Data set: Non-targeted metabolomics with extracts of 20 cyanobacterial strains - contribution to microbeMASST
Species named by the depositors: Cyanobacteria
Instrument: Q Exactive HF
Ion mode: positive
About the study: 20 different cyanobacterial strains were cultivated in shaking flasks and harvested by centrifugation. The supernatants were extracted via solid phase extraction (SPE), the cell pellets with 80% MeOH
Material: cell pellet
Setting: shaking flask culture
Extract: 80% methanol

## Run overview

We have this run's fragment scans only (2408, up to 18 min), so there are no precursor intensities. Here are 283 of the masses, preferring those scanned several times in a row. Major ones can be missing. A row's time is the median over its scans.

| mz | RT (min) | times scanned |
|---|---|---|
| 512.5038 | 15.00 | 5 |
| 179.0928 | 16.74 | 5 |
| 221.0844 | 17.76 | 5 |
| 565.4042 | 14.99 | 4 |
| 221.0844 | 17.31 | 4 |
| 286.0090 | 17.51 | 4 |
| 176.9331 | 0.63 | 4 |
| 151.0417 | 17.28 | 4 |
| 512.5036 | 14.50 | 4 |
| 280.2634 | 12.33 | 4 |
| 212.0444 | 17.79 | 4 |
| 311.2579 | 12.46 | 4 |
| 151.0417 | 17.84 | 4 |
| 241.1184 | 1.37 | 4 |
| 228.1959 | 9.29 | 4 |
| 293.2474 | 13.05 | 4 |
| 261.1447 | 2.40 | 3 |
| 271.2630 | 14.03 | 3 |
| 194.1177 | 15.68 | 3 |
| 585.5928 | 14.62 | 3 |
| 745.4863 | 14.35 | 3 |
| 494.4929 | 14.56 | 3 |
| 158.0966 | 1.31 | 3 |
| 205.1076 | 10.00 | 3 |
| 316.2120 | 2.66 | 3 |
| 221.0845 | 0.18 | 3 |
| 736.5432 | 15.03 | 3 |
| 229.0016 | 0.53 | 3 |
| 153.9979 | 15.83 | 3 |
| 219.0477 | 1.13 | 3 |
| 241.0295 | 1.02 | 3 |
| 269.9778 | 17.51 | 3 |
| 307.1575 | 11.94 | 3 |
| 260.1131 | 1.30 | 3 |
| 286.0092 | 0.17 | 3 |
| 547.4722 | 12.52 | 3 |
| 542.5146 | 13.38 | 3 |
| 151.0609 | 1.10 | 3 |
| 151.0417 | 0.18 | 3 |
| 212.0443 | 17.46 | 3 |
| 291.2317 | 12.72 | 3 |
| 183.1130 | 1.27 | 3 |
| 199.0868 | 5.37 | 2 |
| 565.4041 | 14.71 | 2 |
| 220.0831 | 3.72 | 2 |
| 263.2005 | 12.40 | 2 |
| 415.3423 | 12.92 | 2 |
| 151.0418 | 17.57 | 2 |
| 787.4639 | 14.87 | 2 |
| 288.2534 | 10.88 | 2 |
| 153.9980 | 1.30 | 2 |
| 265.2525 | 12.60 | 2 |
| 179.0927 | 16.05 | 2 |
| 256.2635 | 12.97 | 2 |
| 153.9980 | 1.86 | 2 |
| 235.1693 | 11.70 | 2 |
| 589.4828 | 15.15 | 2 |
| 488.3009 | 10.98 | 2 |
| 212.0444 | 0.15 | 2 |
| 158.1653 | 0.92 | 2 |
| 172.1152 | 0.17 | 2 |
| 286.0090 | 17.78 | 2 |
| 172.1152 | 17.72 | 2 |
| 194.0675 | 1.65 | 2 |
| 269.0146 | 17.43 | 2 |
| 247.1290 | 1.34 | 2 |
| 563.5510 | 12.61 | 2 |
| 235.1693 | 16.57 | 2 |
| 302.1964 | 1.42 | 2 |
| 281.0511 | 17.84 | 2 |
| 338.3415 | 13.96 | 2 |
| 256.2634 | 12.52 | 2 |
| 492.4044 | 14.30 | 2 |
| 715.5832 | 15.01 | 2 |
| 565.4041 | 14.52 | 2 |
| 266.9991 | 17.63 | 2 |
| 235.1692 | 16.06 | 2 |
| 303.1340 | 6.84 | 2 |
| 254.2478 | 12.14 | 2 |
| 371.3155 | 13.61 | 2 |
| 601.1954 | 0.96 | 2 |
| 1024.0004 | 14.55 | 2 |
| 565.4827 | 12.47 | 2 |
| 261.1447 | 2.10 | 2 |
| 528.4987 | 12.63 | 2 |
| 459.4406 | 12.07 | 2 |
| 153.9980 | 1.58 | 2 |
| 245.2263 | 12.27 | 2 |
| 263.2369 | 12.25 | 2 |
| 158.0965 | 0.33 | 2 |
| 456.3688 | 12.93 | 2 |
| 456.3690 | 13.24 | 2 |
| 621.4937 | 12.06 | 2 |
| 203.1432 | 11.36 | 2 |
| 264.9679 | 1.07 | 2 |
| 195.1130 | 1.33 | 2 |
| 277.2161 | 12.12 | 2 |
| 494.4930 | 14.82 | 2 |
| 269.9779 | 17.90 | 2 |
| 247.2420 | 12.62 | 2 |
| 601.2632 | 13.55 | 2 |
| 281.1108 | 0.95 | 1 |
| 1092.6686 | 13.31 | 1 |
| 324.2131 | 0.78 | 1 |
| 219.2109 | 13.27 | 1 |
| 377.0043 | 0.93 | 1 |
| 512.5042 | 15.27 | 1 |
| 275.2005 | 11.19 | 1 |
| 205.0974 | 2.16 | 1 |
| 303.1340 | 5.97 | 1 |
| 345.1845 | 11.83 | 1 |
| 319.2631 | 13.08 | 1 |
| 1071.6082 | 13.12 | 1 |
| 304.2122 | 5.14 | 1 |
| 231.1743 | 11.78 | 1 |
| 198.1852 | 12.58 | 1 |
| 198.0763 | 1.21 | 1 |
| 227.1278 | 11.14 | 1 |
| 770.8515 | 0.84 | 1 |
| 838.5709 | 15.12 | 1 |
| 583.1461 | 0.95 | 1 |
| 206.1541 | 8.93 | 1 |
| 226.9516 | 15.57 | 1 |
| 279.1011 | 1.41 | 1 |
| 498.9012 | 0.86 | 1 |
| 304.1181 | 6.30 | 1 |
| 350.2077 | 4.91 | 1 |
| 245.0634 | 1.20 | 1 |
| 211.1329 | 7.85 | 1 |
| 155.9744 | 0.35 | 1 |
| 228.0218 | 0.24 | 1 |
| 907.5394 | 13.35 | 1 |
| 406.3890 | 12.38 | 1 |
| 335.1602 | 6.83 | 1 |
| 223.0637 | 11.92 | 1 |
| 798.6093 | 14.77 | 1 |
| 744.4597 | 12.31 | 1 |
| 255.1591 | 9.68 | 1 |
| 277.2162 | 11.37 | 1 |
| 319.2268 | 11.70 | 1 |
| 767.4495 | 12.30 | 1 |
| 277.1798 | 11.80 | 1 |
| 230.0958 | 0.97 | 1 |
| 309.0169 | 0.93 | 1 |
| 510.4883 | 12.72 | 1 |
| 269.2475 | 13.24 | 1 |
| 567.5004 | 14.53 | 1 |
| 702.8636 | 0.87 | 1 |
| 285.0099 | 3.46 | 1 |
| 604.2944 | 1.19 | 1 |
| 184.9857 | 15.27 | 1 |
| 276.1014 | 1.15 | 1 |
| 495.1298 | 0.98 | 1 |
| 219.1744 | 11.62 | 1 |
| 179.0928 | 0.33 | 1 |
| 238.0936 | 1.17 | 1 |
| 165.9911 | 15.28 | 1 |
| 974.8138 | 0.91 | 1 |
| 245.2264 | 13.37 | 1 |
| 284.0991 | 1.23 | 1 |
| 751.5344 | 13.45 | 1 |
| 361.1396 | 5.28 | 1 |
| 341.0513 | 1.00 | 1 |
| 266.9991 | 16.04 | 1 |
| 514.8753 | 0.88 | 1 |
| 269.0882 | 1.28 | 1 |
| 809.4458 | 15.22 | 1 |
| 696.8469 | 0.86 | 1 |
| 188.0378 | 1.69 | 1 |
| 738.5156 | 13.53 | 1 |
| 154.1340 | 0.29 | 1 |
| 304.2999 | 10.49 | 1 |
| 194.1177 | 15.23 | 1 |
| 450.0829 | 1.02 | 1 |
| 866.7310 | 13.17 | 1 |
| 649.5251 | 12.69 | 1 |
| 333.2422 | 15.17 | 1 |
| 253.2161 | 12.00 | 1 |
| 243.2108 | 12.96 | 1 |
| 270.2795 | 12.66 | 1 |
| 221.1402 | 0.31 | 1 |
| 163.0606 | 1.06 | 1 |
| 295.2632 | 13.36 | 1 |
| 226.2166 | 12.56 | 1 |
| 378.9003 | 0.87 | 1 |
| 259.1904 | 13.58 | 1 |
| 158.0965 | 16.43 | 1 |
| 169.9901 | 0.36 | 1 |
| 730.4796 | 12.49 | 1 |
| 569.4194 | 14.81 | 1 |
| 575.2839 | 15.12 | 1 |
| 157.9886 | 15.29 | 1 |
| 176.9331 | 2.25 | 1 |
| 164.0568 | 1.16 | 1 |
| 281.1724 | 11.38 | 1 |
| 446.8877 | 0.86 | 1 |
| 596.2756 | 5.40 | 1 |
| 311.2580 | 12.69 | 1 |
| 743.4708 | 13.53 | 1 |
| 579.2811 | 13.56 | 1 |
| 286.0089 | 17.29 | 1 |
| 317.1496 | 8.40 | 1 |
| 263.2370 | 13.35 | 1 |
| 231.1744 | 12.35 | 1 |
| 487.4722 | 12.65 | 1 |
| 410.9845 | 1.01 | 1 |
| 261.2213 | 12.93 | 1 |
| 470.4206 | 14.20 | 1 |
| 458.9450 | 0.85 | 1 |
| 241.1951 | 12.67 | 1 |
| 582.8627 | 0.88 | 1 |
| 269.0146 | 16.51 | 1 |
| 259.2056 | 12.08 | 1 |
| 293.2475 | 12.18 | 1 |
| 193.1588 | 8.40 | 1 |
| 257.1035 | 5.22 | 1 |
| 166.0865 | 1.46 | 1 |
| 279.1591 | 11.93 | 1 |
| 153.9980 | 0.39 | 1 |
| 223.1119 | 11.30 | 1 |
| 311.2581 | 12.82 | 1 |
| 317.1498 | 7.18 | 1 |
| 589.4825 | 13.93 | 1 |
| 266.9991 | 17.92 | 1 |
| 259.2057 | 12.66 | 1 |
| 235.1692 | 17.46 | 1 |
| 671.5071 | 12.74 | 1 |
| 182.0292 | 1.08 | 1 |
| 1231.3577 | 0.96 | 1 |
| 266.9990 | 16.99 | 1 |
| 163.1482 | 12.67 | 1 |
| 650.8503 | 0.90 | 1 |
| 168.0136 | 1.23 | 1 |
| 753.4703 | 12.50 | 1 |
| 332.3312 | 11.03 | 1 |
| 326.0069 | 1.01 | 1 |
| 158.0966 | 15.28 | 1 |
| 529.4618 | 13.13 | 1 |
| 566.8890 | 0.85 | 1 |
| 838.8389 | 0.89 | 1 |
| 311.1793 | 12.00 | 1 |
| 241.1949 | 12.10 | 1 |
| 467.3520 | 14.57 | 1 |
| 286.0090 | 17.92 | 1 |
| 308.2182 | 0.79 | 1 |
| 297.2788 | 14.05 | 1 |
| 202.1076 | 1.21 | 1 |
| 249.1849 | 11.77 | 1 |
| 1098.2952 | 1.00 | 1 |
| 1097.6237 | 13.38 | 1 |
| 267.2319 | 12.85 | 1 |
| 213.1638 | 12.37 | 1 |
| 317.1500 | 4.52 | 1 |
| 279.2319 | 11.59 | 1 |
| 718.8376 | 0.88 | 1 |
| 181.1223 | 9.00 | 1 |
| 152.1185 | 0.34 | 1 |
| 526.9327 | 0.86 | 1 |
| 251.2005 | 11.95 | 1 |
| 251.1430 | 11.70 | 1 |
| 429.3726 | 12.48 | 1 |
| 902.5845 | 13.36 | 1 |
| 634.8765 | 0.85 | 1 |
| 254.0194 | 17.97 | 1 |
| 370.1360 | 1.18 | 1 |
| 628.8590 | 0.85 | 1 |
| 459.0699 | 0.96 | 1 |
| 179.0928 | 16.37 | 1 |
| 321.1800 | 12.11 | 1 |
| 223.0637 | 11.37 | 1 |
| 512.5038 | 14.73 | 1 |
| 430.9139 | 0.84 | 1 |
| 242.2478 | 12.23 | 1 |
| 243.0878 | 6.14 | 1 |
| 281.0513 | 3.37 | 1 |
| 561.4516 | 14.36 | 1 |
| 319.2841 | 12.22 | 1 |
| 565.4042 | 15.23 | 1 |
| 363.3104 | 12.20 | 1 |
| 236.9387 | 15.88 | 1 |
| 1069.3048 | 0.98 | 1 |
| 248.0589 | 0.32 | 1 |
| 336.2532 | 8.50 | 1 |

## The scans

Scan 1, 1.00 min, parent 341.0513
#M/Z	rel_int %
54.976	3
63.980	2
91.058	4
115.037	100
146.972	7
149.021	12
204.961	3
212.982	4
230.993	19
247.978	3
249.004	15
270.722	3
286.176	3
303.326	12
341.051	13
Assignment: Tentatively O=S(=O)(O)CC1OC(OCC(O)CO)C(O)C(O)C1O or a related isomer (C9H18O10S, [M+Na]+). (p = 0.69).
Annotated peaks:
- 115.037: C3H8NaO3+
- 146.972: C2H4NaO4S+
- 341.051: precursor

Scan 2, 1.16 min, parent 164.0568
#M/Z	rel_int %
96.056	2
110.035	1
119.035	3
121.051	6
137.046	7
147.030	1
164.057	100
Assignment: C6H5N5O, seen as [M+H]+. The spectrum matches Pterin, Nc1nc2nccnc2c(=O)[nH]1 (MSI level 2). Compound class: Organoheterocyclic compounds / Pteridines and derivatives.
Annotated peaks:
- 96.056: C4H6N3+
- 110.035: C4H4N3O+
- 119.035: C5H3N4+
- 121.051: C5H5N4+
- 137.046: C5H5N4O+
- 164.057: precursor

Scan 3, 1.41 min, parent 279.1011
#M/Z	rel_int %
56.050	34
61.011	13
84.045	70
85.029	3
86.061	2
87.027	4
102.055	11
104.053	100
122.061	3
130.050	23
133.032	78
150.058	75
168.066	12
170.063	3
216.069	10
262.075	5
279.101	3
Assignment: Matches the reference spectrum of gamma-Glutamylmethionine. Formula C10H18N2O5S, ion [M+H]+, structure CSCCC(N=C(O)CCC(N)C(=O)O)C(=O)O.
Annotated peaks:
- 56.050: C3H6N+
- 61.011: C2H5S+
- 84.045: C4H6NO+
- 85.029: C4H5O2+
- 86.061: C4H8NO+
- 87.027: C4H7S+
- 102.055: C4H8NO2+ from *CCC(N)C(=O)O
- 104.053: C4H10NS+
- 122.061: C7H8NO+
- 130.050: C5H8NO3+
- 133.032: C5H9O2S+ from *C(CCSC)C(=O)O
- 150.058: C5H12NO2S+
- 168.066: C8H10NO3+
- 170.063: C8H12NOS+
- 216.069: C9H14NO3S+
- 262.075: C10H16NO5S+
- 279.101: precursor

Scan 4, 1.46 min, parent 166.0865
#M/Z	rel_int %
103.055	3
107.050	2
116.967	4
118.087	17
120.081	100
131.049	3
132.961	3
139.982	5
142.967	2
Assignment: [M+H]+ of C9H11NO2; probably Phenylalanine, NC(Cc1ccccc1)C(=O)O or a near isomer. (p = 0.71). Likely class: Carboxylic acids and derivatives.
Ranked candidates for C9H11NO2 [M+H]+:
- Phenylalanine, NC(Cc1ccccc1)C(=O)O (0.45)
- something else (0.55)
Annotated peaks:
- 120.081: C8H10N+

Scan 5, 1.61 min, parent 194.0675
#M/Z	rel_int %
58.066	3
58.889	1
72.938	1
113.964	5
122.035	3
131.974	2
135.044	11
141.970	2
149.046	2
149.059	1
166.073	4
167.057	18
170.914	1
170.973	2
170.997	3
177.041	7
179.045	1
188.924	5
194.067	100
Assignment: [M+H]+ of C7H7N5O2; best candidate, uncertain: 6-(hydroxymethyl)-2-imino-1H-pteridin-4-ol, N=c1nc(O)c2nc(CO)cnc2[nH]1. (p = 0.62). Likely class: Pteridines and derivatives.
Ranked candidates for C7H7N5O2 [M+H]+:
- 6-(hydroxymethyl)-2-imino-1H-pteridin-4-ol, N=c1nc(O)c2nc(CO)cnc2[nH]1 (0.62)
- something else (0.38)
Annotated peaks:
- 122.035: C5H4N3O+
- 149.046: C6H5N4O+
- 166.073: C6H8N5O+
- 167.057: C6H7N4O2+
- 177.041: C7H5N4O2+
- 194.067: precursor

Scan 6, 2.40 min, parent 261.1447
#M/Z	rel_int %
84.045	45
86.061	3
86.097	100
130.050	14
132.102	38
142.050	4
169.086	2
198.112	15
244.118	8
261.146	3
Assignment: Neutral formula C11H20N2O5 ([M+H]+); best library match gamma-Glutamylleucine, SMILES CC(C)CC(NC(=O)CCC(N)C(=O)O)C(=O)O. Isomers are not excluded. Belongs to Organic acids and derivatives > Carboxylic acids and derivatives.
Annotated peaks:
- 84.045: C4H6NO+
- 86.061: C4H8NO+
- 86.097: C5H12N+
- 130.050: C5H8NO3+
- 132.102: C6H14NO2+
- 142.050: C6H8NO3+
- 169.086: C9H13O3+
- 198.112: C10H16NO3+
- 244.118: C11H18NO5+
- 261.146: precursor

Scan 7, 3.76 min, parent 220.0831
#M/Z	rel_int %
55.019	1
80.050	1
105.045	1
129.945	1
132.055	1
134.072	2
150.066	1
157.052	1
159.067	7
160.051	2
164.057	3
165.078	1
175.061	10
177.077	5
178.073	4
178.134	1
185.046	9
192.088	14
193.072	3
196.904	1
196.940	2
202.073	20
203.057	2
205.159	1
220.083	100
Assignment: C9H9N5O2, [M+H]+, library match (level 2). SMILES CCC(=O)c1cnc2[nH]c(N)nc(=O)c2n1.
Annotated peaks:
- 105.045: C6H5N2+
- 132.055: C7H6N3+
- 134.072: C7H8N3+
- 150.066: C7H8N3O+
- 157.052: C8H5N4+
- 159.067: C8H7N4+
- 160.051: C8H6N3O+
- 164.057: C6H6N5O+ from *c1cnc2[nH]c(N)nc(=O)c2n1
- 165.078: C7H9N4O+
- 175.061: C8H7N4O+
- 177.077: C8H9N4O+
- 178.073: C7H8N5O+
- 185.046: C9H5N4O+
- 192.088: C8H10N5O+
- 193.072: C8H9N4O2+
- 202.073: C9H8N5O+
- 203.057: C9H7N4O2+
- 220.083: precursor

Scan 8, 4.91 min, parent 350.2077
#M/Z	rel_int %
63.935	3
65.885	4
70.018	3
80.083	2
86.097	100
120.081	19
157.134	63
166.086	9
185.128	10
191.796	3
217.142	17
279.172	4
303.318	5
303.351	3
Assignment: [M+H]+ of C18H27N3O4; probably Ile-Ala-Phe, CCC(C)C(N)C(=O)NC(C)C(=O)NC(Cc1ccccc1)C(=O)O or a near isomer. (p = 0.71). Likely class: Polypeptides.
Annotated peaks:
- 86.097: C5H12N+
- 120.081: C8H10N+
- 157.134: C8H17N2O+
- 166.086: C9H12NO2+
- 185.128: C9H17N2O2+
- 279.172: C15H23N2O3+

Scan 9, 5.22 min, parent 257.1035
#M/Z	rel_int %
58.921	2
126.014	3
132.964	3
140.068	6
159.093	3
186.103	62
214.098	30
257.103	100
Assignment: Likely Lumiflavin, Cc1cc2nc3c(O)nc(=O)nc-3n(C)c2cc1C (C13H12N4O2, [M+H]+). (p = 0.81).
Ranked candidates for C13H12N4O2 [M+H]+:
- Lumiflavin, Cc1cc2nc3c(O)nc(=O)nc-3n(C)c2cc1C (0.81)
- something else (0.19)
Annotated peaks:
- 159.093: C10H11N2+
- 186.103: C11H12N3+
- 214.098: C12H12N3O+
- 257.103: precursor

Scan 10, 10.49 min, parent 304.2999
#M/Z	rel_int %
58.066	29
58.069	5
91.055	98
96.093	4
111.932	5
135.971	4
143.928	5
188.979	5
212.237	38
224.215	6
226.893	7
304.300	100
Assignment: Benzododecinium, CCCCCCCCCCCC[N+](C)(C)Cc1ccccc1 or a close isomer (C21H38N, [M]+). (p = 0.95). Likely class: Benzene and substituted derivatives.
Annotated peaks:
- 58.066: C3H8N+
- 91.055: C7H7+
- 212.237: C14H30N+
- 304.300: precursor

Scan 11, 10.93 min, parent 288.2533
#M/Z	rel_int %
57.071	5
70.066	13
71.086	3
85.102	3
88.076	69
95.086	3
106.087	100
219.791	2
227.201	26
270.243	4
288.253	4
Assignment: [M+H]+ of Lauryl diethanolamide (C16H33NO3); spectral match. C(CCCCCCC)CCCC(=O)N(CCO)CCO Branching and double-bond position are not determined by this spectrum. Belongs to Lipids and lipid-like molecules > Fatty Acyls.
Annotated peaks:
- 57.071: C4H9+
- 70.066: C4H8N+
- 71.086: C5H11+
- 85.102: C6H13+
- 88.076: C4H10NO+
- 95.086: C7H11+
- 106.087: C4H12NO2+
- 227.201: C14H27O2+
- 270.243: C16H32NO2+
- 288.253: precursor

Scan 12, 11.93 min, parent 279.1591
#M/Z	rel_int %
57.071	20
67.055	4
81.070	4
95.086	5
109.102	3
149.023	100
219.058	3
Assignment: Tentatively Dibutyl phthalate, CCCCOC(=O)c1ccccc1C(=O)OCCCC or a related isomer (C16H22O4, [M+H]+). (p = 0.66). Likely class: Benzene and substituted derivatives.
Annotated peaks:
- 57.071: C4H9+
- 67.055: C5H7+
- 81.070: C6H9+
- 95.086: C7H11+
- 149.023: C8H5O3+

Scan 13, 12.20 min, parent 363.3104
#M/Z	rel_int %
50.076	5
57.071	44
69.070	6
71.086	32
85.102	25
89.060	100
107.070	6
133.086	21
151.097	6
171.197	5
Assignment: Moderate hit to 3,6,9,12-Tetraoxatetracosan-1-ol, O(CCOCCCCCCCCCCCC)CCOCCOCCO; C20H42O5 as [M+H]+. The formula is firmer than the structure. The spectrum does not place double bonds or branches.
Annotated peaks:
- 57.071: C4H9+
- 69.070: C5H9+
- 71.086: C5H11+
- 85.102: C6H13+
- 107.070: C4H11O3+
- 151.097: C6H15O4+

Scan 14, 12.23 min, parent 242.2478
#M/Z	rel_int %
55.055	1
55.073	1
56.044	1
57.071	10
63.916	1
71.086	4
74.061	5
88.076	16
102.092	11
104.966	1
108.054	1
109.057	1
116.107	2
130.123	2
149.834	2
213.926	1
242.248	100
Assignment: Tentatively Pentadecanamide, CCCCCCCCCCCCCCC(N)=O or a related isomer (C15H31NO, [M+H]+). (p = 0.52). Likely class: Fatty Acyls.
Ranked candidates for C15H31NO [M+H]+:
- Pentadecanamide, CCCCCCCCCCCCCCC(N)=O (0.29)
- something else (0.71)
Annotated peaks:
- 55.055: C4H7+
- 57.071: C4H9+
- 71.086: C5H11+
- 74.061: C3H8NO+
- 88.076: C4H10NO+
- 102.092: C5H12NO+
- 116.107: C6H14NO+
- 130.123: C7H16NO+
- 242.248: precursor

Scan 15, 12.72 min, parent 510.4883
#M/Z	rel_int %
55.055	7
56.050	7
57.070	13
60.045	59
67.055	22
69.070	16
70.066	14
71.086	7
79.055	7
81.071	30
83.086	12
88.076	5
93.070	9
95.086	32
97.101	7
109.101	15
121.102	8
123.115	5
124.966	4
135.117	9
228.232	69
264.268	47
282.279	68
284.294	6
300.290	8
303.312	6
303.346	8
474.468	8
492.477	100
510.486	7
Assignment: Cer 18:1;O2/14:0, C32H63NO3, [M+H]+; ceramide by its class-specific fragments.
Annotated peaks:
- 55.055: C4H7+
- 56.050: C3H6N+
- 57.070: C4H9+
- 60.045: C2H6NO+
- 67.055: C5H7+
- 69.070: C5H9+
- 70.066: C4H8N+
- 71.086: C5H11+
- 79.055: C6H7+
- 81.071: C6H9+
- 83.086: C6H11+
- 88.076: C4H10NO+
- 93.070: C7H9+
- 95.086: C7H11+
- 97.101: C7H13+
- 109.101: C8H13+
- 121.102: C9H13+
- 135.117: C10H15+
- 228.232: C14H30NO+
- 282.279: C18H36NO+
- 300.290: C18H38NO2+
- 474.468: C32H60NO+
- 492.477: C32H62NO2+
- 510.486: precursor

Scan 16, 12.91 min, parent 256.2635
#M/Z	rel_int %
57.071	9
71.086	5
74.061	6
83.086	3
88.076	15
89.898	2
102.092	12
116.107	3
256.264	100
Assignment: [M+H]+ of Palmitamide (C16H33NO); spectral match. CCCCCCCCCCCCCCCC(N)=O In shorthand, FA 16:0 amide. Chain isomers are possible. (Lipids and lipid-like molecules / Fatty Acyls).
Annotated peaks:
- 57.071: C4H9+
- 71.086: C5H11+
- 74.061: C3H8NO+
- 83.086: C6H11+
- 88.076: C4H10NO+
- 102.092: C5H12NO+
- 116.107: C6H14NO+
- 256.264: precursor

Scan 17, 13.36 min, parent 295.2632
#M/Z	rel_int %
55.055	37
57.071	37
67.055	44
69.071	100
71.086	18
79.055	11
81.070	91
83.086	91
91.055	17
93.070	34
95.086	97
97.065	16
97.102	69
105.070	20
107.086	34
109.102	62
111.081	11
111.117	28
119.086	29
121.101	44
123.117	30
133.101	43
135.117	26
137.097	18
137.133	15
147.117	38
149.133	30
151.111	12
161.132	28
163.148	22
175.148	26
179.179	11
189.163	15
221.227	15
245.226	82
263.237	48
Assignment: A weak lead: FA 18:1;O methyl ester, C19H36O3, [M+H-H2O]+. (p = 0.66).
Annotated peaks:
- 55.055: C4H7+
- 57.071: C4H9+
- 67.055: C5H7+
- 69.071: C5H9+
- 71.086: C5H11+
- 79.055: C6H7+
- 81.070: C6H9+
- 83.086: C6H11+
- 91.055: C7H7+
- 93.070: C7H9+
- 95.086: C7H11+
- 97.065: C6H9O+
- 97.102: C7H13+
- 105.070: C8H9+
- 107.086: C8H11+
- 109.102: C8H13+
- 111.081: C7H11O+
- 111.117: C8H15+
- 119.086: C9H11+
- 121.101: C9H13+
- 123.117: C9H15+
- 133.101: C10H13+
- 135.117: C10H15+
- 137.097: C9H13O+
- 137.133: C10H17+
- 147.117: C11H15+
- 149.133: C11H17+
- 151.111: C10H15O+
- 161.132: C12H17+
- 163.148: C12H19+
- 179.179: C13H23+
- 221.227: C16H29+
- 245.226: C18H29+
- 263.237: C18H31O+

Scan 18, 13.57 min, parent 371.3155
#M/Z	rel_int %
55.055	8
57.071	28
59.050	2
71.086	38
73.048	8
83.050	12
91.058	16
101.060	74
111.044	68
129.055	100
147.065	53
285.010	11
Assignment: [M+H]+ of Di(2-ethylhexyl) adipate (C22H42O4); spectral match. CCCCC(CC)COC(=O)CCCCC(=O)OCC(CC)CCCC. Class: Lipids and lipid-like molecules > Fatty Acyls.
Annotated peaks:
- 55.055: C4H7+
- 57.071: C4H9+ from *CCCC
- 71.086: C5H11+
- 83.050: C5H7O+
- 101.060: C5H9O2+
- 111.044: C6H7O2+
- 129.055: C6H9O3+
- 147.065: C6H11O4+

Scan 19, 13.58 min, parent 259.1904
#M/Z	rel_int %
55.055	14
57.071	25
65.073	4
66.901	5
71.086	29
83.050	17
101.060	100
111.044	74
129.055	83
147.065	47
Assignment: [M+H]+ of C14H26O4; probably Mono(2-ethylhexyl) adipate, CCCCC(CC)COC(=O)CCCCC(=O)O or a near isomer. (p = 0.83). Likely class: Fatty Acyls.
Ranked candidates for C14H26O4 [M+H]+:
- Mono(2-ethylhexyl) adipate, CCCCC(CC)COC(=O)CCCCC(=O)O (0.40)
- Diisobutyl adipate, CC(C)COC(=O)CCCCC(=O)OCC(C)C (0.04)
- something else (0.56)
Annotated peaks:
- 55.055: C4H7+
- 57.071: C4H9+
- 71.086: C5H11+
- 83.050: C5H7O+
- 101.060: C5H9O2+
- 111.044: C6H7O2+
- 129.055: C6H9O3+
- 147.065: C6H11O4+

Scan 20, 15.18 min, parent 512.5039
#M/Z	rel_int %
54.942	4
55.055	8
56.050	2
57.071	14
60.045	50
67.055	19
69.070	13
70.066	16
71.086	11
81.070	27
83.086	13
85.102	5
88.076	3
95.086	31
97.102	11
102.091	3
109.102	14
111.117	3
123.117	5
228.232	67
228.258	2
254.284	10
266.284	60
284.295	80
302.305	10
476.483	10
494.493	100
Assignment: [M+H]+ of C32H65NO3. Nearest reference: Cer 32:0;O2; the fit is partial.
Annotated peaks:
- 95.086: C7H11+
- 97.102: C7H13+
- 109.102: C8H13+
- 111.117: C8H15+
- 123.117: C9H15+
- 228.232: C14H30NO+
- 254.284: C17H36N+
- 266.284: C18H36N+
- 284.295: C18H38NO+
- 302.305: C18H40NO2+
- 476.483: C32H62NO+
- 494.493: C32H64NO2+

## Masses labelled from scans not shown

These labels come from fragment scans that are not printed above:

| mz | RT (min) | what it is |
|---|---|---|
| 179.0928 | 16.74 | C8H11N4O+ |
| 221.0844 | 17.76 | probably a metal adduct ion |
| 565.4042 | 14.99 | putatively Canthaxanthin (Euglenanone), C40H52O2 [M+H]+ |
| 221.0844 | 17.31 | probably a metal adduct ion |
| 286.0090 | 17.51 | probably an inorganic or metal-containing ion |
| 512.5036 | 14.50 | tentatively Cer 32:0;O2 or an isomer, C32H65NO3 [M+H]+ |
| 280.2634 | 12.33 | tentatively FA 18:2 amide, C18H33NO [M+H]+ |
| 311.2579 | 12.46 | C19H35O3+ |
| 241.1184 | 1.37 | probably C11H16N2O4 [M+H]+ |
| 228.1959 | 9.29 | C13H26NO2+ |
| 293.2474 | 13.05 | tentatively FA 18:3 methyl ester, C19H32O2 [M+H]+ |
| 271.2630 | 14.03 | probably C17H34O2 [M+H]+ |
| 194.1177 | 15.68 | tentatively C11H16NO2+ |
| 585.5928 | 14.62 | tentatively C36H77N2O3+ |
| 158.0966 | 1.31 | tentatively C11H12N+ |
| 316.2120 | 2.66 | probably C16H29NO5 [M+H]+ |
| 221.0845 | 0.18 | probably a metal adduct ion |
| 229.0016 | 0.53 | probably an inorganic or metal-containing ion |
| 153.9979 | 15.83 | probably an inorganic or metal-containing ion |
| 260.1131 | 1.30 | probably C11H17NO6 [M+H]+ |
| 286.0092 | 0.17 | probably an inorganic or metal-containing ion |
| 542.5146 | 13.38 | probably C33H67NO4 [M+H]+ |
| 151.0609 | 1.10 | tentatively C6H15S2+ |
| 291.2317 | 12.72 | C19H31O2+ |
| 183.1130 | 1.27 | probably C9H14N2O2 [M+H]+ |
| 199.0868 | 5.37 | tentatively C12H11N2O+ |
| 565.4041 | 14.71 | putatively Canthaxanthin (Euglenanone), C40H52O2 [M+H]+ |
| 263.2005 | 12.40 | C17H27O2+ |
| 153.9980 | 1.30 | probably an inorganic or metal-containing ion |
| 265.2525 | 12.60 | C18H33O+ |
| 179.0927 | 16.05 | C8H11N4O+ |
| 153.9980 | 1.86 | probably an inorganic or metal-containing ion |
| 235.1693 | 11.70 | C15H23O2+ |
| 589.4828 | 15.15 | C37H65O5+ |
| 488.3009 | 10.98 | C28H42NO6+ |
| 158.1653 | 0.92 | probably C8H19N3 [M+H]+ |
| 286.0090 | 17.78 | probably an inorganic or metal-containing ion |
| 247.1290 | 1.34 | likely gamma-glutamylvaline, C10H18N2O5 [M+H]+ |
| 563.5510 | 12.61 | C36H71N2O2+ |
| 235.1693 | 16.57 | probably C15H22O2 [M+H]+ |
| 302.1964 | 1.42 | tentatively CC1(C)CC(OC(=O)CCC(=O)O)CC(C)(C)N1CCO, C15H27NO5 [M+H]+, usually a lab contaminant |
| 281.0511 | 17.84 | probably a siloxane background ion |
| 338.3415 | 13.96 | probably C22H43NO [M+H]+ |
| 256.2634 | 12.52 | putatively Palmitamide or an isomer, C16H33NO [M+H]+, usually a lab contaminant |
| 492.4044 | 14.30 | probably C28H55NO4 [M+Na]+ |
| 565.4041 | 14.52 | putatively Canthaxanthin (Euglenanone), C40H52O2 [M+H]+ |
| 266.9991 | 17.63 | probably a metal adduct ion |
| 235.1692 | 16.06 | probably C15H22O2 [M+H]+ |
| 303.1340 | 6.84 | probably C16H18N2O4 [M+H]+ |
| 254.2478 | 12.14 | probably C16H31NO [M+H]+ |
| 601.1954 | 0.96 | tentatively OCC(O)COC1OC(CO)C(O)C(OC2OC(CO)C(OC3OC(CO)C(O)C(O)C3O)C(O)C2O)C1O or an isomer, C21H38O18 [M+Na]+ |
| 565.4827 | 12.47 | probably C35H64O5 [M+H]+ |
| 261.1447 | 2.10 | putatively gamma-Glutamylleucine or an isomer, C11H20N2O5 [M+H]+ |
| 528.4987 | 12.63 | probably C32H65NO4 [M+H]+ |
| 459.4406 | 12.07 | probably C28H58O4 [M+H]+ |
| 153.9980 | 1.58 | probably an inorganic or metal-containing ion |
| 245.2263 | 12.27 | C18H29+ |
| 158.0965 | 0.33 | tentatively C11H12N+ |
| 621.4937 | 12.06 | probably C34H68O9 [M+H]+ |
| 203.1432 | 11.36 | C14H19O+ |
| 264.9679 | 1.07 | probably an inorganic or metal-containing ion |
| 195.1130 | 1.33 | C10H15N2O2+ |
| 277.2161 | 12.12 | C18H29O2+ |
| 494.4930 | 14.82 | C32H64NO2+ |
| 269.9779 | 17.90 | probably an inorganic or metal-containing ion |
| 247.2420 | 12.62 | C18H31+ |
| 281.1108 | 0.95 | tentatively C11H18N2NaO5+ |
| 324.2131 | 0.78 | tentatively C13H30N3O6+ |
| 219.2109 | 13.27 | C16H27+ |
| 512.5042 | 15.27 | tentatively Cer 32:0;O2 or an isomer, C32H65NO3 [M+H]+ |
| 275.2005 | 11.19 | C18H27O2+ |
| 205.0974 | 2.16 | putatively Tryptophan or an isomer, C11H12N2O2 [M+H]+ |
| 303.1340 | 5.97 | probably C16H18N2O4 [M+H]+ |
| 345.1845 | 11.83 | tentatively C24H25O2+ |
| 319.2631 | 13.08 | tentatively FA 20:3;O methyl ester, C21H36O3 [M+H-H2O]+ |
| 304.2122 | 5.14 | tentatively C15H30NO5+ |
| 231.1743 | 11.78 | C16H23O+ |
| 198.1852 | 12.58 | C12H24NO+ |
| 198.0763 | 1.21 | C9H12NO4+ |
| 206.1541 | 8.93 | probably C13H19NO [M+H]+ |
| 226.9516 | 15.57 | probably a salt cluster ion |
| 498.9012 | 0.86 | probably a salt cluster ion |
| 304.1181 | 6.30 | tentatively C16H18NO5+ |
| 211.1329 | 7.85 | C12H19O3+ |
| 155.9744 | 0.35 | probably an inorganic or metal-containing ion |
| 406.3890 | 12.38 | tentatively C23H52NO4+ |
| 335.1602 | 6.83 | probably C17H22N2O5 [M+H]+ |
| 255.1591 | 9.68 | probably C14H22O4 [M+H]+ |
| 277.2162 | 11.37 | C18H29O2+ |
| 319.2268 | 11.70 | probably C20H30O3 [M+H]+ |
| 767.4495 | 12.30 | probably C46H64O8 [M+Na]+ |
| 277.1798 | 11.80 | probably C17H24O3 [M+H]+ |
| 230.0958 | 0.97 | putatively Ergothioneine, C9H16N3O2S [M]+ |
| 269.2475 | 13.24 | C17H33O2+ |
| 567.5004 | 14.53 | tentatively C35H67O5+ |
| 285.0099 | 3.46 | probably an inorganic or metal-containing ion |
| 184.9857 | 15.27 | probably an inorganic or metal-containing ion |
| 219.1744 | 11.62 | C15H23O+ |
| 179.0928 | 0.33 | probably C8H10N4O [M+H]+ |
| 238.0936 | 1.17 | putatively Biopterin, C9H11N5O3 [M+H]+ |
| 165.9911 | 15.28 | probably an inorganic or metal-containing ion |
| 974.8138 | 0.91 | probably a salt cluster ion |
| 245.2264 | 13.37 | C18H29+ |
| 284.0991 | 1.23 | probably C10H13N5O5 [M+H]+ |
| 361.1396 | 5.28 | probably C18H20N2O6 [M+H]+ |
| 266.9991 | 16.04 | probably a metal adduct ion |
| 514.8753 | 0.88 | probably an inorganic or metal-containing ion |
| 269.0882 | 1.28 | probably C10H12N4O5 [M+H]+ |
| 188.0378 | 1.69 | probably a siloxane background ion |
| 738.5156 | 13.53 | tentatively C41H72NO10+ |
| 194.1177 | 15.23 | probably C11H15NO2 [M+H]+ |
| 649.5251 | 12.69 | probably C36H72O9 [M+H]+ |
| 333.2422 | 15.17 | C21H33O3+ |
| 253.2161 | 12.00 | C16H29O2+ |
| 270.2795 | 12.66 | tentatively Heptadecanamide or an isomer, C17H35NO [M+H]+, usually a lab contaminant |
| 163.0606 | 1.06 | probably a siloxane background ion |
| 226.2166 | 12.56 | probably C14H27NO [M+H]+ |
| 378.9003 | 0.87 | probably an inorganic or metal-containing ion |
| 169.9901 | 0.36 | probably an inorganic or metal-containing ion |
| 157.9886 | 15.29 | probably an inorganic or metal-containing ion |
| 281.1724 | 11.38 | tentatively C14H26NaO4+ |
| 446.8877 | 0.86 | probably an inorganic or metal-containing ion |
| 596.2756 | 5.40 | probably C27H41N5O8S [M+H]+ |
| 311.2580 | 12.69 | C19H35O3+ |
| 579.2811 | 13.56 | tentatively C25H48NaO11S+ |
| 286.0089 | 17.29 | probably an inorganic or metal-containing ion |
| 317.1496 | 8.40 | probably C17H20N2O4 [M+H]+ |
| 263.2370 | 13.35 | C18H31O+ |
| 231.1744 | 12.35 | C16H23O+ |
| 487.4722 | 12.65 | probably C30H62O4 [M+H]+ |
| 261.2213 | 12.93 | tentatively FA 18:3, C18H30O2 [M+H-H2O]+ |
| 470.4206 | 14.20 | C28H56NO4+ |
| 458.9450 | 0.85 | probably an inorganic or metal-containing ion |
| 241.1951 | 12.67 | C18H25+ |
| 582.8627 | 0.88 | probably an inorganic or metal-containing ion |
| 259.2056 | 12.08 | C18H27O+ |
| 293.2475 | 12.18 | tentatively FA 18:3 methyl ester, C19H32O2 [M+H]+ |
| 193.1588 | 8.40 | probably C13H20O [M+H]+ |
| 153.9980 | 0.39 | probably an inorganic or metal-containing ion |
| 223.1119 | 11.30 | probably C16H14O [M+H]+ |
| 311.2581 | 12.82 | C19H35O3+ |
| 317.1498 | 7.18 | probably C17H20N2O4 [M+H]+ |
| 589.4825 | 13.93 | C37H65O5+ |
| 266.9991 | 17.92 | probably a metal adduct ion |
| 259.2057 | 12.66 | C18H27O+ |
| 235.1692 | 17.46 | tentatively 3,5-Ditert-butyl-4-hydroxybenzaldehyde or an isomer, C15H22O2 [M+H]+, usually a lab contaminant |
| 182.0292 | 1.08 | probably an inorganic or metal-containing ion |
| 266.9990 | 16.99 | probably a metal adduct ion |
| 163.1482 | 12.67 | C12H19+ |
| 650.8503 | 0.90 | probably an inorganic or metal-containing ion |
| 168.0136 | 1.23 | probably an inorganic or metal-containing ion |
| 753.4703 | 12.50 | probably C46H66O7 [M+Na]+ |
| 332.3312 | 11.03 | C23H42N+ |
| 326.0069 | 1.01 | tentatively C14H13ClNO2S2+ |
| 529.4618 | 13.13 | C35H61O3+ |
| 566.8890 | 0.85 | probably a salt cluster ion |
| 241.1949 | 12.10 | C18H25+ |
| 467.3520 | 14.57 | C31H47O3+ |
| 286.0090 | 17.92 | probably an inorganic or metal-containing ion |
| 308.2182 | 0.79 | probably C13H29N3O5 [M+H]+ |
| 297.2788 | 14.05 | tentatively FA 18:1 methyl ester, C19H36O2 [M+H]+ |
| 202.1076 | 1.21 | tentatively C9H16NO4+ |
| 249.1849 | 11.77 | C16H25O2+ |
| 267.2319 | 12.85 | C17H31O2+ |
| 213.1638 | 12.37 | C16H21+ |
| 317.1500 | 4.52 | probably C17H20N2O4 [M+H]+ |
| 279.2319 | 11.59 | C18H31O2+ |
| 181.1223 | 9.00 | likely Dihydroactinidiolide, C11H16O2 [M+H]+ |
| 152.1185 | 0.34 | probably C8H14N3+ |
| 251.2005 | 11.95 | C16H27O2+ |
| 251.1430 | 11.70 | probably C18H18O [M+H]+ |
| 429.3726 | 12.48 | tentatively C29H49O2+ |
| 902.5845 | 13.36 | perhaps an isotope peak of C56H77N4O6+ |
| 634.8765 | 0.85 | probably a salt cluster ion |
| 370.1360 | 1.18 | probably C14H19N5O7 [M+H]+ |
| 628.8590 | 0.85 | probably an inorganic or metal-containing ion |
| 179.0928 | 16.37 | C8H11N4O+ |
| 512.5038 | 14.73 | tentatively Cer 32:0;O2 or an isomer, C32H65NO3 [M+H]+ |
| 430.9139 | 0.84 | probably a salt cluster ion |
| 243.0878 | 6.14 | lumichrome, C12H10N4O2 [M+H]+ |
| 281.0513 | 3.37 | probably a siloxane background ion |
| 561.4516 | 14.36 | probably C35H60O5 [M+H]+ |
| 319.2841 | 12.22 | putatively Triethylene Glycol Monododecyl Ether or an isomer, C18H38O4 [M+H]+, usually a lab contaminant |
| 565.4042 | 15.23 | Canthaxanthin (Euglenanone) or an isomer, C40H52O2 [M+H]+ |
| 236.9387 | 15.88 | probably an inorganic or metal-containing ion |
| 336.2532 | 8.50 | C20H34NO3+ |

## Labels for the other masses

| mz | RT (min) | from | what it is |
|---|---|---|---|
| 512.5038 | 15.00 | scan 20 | tentatively Cer 32:0;O2 or an isomer, C32H65NO3 [M+H]+ |
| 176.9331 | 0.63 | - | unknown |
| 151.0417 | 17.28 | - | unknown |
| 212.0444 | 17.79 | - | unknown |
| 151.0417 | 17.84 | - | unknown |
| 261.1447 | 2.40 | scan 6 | putatively gamma-Glutamylleucine or an isomer, C11H20N2O5 [M+H]+ |
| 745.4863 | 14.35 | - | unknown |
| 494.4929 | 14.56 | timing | probably [M+H-H2O]+ of the molecule that gives 512.5036 (tentatively Cer 32:0;O2 or an isomer) |
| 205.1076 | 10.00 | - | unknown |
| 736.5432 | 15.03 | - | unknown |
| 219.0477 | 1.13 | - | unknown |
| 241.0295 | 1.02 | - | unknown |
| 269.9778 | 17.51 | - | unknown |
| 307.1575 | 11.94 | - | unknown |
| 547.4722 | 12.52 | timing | probably [M+H-H2O]+ of the molecule that gives 565.4827 (C35H64O5) |
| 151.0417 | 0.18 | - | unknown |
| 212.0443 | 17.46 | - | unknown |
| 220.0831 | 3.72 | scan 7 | putatively CCC(=O)c1cnc2[nH]c(N)nc(=O)c2n1, C9H9N5O2 [M+H]+ |
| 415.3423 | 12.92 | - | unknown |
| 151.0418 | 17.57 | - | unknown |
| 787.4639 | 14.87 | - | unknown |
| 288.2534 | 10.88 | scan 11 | putatively Lauryl diethanolamide or an isomer, C16H33NO3 [M+H]+, usually a lab contaminant |
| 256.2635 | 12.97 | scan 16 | putatively Palmitamide or an isomer, C16H33NO [M+H]+, usually a lab contaminant |
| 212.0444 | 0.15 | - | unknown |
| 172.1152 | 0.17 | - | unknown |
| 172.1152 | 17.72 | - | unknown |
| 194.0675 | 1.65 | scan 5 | tentatively 6-(hydroxymethyl)-2-imino-1H-pteridin-4-ol, C7H7N5O2 [M+H]+ |
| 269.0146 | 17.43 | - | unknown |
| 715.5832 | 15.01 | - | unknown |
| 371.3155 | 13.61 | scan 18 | putatively Di(2-ethylhexyl) adipate, C22H42O4 [M+H]+, usually a lab contaminant |
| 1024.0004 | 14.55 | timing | probably [2M+H]+ of the molecule that gives 512.5036 (tentatively Cer 32:0;O2 or an isomer) |
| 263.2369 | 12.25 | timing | probably [M+H-NH3]+ of the molecule that gives 280.2634 (tentatively FA 18:2 amide) |
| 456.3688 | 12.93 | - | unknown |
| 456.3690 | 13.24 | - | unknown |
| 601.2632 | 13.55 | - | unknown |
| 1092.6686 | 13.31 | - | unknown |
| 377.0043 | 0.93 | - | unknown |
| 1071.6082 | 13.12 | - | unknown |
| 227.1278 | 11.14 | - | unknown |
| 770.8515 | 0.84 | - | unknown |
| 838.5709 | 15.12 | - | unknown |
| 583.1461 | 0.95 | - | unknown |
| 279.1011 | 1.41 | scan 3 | putatively gamma-Glutamylmethionine, C10H18N2O5S [M+H]+ |
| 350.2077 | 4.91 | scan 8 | likely Ile-Ala-Phe or an isomer, C18H27N3O4 [M+H]+ |
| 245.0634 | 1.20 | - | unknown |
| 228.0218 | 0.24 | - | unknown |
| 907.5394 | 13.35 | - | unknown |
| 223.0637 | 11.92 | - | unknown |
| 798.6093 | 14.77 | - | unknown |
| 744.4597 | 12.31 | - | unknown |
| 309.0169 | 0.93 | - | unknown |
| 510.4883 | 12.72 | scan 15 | Cer 18:1;O2/14:0, C32H63NO3 [M+H]+ |
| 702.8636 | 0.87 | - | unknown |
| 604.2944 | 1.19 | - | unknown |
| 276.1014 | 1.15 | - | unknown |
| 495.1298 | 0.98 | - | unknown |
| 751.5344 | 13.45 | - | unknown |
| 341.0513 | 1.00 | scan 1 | tentatively O=S(=O)(O)CC1OC(OCC(O)CO)C(O)C(O)C1O or an isomer, C9H18O10S [M+Na]+ |
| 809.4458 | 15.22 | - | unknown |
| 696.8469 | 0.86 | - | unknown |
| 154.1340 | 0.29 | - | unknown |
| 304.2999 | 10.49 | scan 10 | Benzododecinium or an isomer, C21H38N [M]+, usually a lab contaminant |
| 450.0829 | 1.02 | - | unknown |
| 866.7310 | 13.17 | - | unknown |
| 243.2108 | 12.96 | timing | probably [M+H-2H2O]+ of the molecule that gives 261.2213 (tentatively FA 18:3) |
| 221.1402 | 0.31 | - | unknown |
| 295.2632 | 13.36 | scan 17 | tentatively FA 18:1;O methyl ester, C19H36O3 [M+H-H2O]+ |
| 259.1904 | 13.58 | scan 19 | likely Mono(2-ethylhexyl) adipate or an isomer, C14H26O4 [M+H]+, usually a lab contaminant |
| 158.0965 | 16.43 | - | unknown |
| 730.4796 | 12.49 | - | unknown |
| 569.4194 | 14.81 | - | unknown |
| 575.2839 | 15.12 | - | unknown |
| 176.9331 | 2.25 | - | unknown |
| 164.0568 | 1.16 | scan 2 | putatively Pterin, C6H5N5O [M+H]+ |
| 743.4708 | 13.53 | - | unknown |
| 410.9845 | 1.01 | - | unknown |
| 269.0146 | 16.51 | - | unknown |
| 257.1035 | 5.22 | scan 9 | likely Lumiflavin, C13H12N4O2 [M+H]+ |
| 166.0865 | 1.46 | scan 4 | likely Phenylalanine or an isomer, C9H11NO2 [M+H]+ |
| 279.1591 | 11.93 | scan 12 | tentatively Dibutyl phthalate or an isomer, C16H22O4 [M+H]+, usually a lab contaminant |
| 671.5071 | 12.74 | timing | probably [M+Na]+ of the molecule that gives 649.5251 (C36H72O9) |
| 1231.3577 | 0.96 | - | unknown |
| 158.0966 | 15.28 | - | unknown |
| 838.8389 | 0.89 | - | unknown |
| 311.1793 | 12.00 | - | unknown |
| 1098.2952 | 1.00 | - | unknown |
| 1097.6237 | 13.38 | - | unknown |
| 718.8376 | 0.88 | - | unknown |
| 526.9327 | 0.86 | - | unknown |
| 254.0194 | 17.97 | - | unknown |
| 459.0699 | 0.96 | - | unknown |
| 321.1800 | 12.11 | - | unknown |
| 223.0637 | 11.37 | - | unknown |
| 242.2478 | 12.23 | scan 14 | tentatively Pentadecanamide or an isomer, C15H31NO [M+H]+ |
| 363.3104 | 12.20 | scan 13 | tentatively 3,6,9,12-Tetraoxatetracosan-1-ol or an isomer, C20H42O5 [M+H]+, usually a lab contaminant |
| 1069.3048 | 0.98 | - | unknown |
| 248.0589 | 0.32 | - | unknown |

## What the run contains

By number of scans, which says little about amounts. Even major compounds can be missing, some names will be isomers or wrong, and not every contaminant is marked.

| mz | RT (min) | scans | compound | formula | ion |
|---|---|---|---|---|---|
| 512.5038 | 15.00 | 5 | tentatively Cer 32:0;O2 or an isomer | C32H65NO3 | [M+H]+ |
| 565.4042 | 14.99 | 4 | putatively Canthaxanthin (Euglenanone) | C40H52O2 | [M+H]+ |
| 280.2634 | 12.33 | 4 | tentatively FA 18:2 amide | C18H33NO | [M+H]+ |
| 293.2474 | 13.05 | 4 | tentatively FA 18:3 methyl ester | C19H32O2 | [M+H]+ |
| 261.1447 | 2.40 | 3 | putatively gamma-Glutamylleucine or an isomer | C11H20N2O5 | [M+H]+ |
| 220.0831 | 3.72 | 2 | putatively CCC(=O)c1cnc2[nH]c(N)nc(=O)c2n1 | C9H9N5O2 | [M+H]+ |
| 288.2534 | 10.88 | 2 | putatively Lauryl diethanolamide or an isomer, usually a lab contaminant | C16H33NO3 | [M+H]+ |
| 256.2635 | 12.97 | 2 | putatively Palmitamide or an isomer, usually a lab contaminant | C16H33NO | [M+H]+ |
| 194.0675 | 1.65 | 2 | tentatively 6-(hydroxymethyl)-2-imino-1H-pteridin-4-ol | C7H7N5O2 | [M+H]+ |
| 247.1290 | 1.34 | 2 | likely gamma-glutamylvaline | C10H18N2O5 | [M+H]+ |
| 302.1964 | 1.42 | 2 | tentatively CC1(C)CC(OC(=O)CCC(=O)O)CC(C)(C)N1CCO, usually a lab contaminant | C15H27NO5 | [M+H]+ |
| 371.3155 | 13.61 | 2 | putatively Di(2-ethylhexyl) adipate, usually a lab contaminant | C22H42O4 | [M+H]+ |
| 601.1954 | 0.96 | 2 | tentatively OCC(O)COC1OC(CO)C(O)C(OC2OC(CO)C(OC3OC(CO)C(O)C(O)C3O)C(O)C2O)C1O or an isomer | C21H38O18 | [M+Na]+ |
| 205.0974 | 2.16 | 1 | putatively Tryptophan or an isomer | C11H12N2O2 | [M+H]+ |
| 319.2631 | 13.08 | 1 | tentatively FA 20:3;O methyl ester | C21H36O3 | [M+H-H2O]+ |
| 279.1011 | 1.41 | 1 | putatively gamma-Glutamylmethionine | C10H18N2O5S | [M+H]+ |
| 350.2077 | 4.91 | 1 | likely Ile-Ala-Phe or an isomer | C18H27N3O4 | [M+H]+ |
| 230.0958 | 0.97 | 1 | putatively Ergothioneine | C9H16N3O2S | [M]+ |
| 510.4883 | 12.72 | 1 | Cer 18:1;O2/14:0 | C32H63NO3 | [M+H]+ |
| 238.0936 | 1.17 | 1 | putatively Biopterin | C9H11N5O3 | [M+H]+ |
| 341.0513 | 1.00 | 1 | tentatively O=S(=O)(O)CC1OC(OCC(O)CO)C(O)C(O)C1O or an isomer | C9H18O10S | [M+Na]+ |
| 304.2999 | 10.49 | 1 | Benzododecinium or an isomer, usually a lab contaminant | C21H38N | [M]+ |
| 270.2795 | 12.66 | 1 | tentatively Heptadecanamide or an isomer, usually a lab contaminant | C17H35NO | [M+H]+ |
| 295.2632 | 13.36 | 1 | tentatively FA 18:1;O methyl ester | C19H36O3 | [M+H-H2O]+ |
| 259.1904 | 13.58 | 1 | likely Mono(2-ethylhexyl) adipate or an isomer, usually a lab contaminant | C14H26O4 | [M+H]+ |
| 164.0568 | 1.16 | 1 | putatively Pterin | C6H5N5O | [M+H]+ |
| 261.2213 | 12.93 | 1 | tentatively FA 18:3 | C18H30O2 | [M+H-H2O]+ |
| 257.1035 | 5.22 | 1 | likely Lumiflavin | C13H12N4O2 | [M+H]+ |
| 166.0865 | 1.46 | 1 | likely Phenylalanine or an isomer | C9H11NO2 | [M+H]+ |
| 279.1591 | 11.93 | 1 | tentatively Dibutyl phthalate or an isomer, usually a lab contaminant | C16H22O4 | [M+H]+ |
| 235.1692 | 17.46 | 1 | tentatively 3,5-Ditert-butyl-4-hydroxybenzaldehyde or an isomer, usually a lab contaminant | C15H22O2 | [M+H]+ |
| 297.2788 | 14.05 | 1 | tentatively FA 18:1 methyl ester | C19H36O2 | [M+H]+ |
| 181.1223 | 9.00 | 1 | likely Dihydroactinidiolide | C11H16O2 | [M+H]+ |
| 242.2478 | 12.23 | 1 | tentatively Pentadecanamide or an isomer | C15H31NO | [M+H]+ |
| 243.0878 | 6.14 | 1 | lumichrome | C12H10N4O2 | [M+H]+ |
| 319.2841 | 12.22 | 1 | putatively Triethylene Glycol Monododecyl Ether or an isomer, usually a lab contaminant | C18H38O4 | [M+H]+ |
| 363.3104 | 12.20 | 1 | tentatively 3,6,9,12-Tetraoxatetracosan-1-ol or an isomer, usually a lab contaminant | C20H42O5 | [M+H]+ |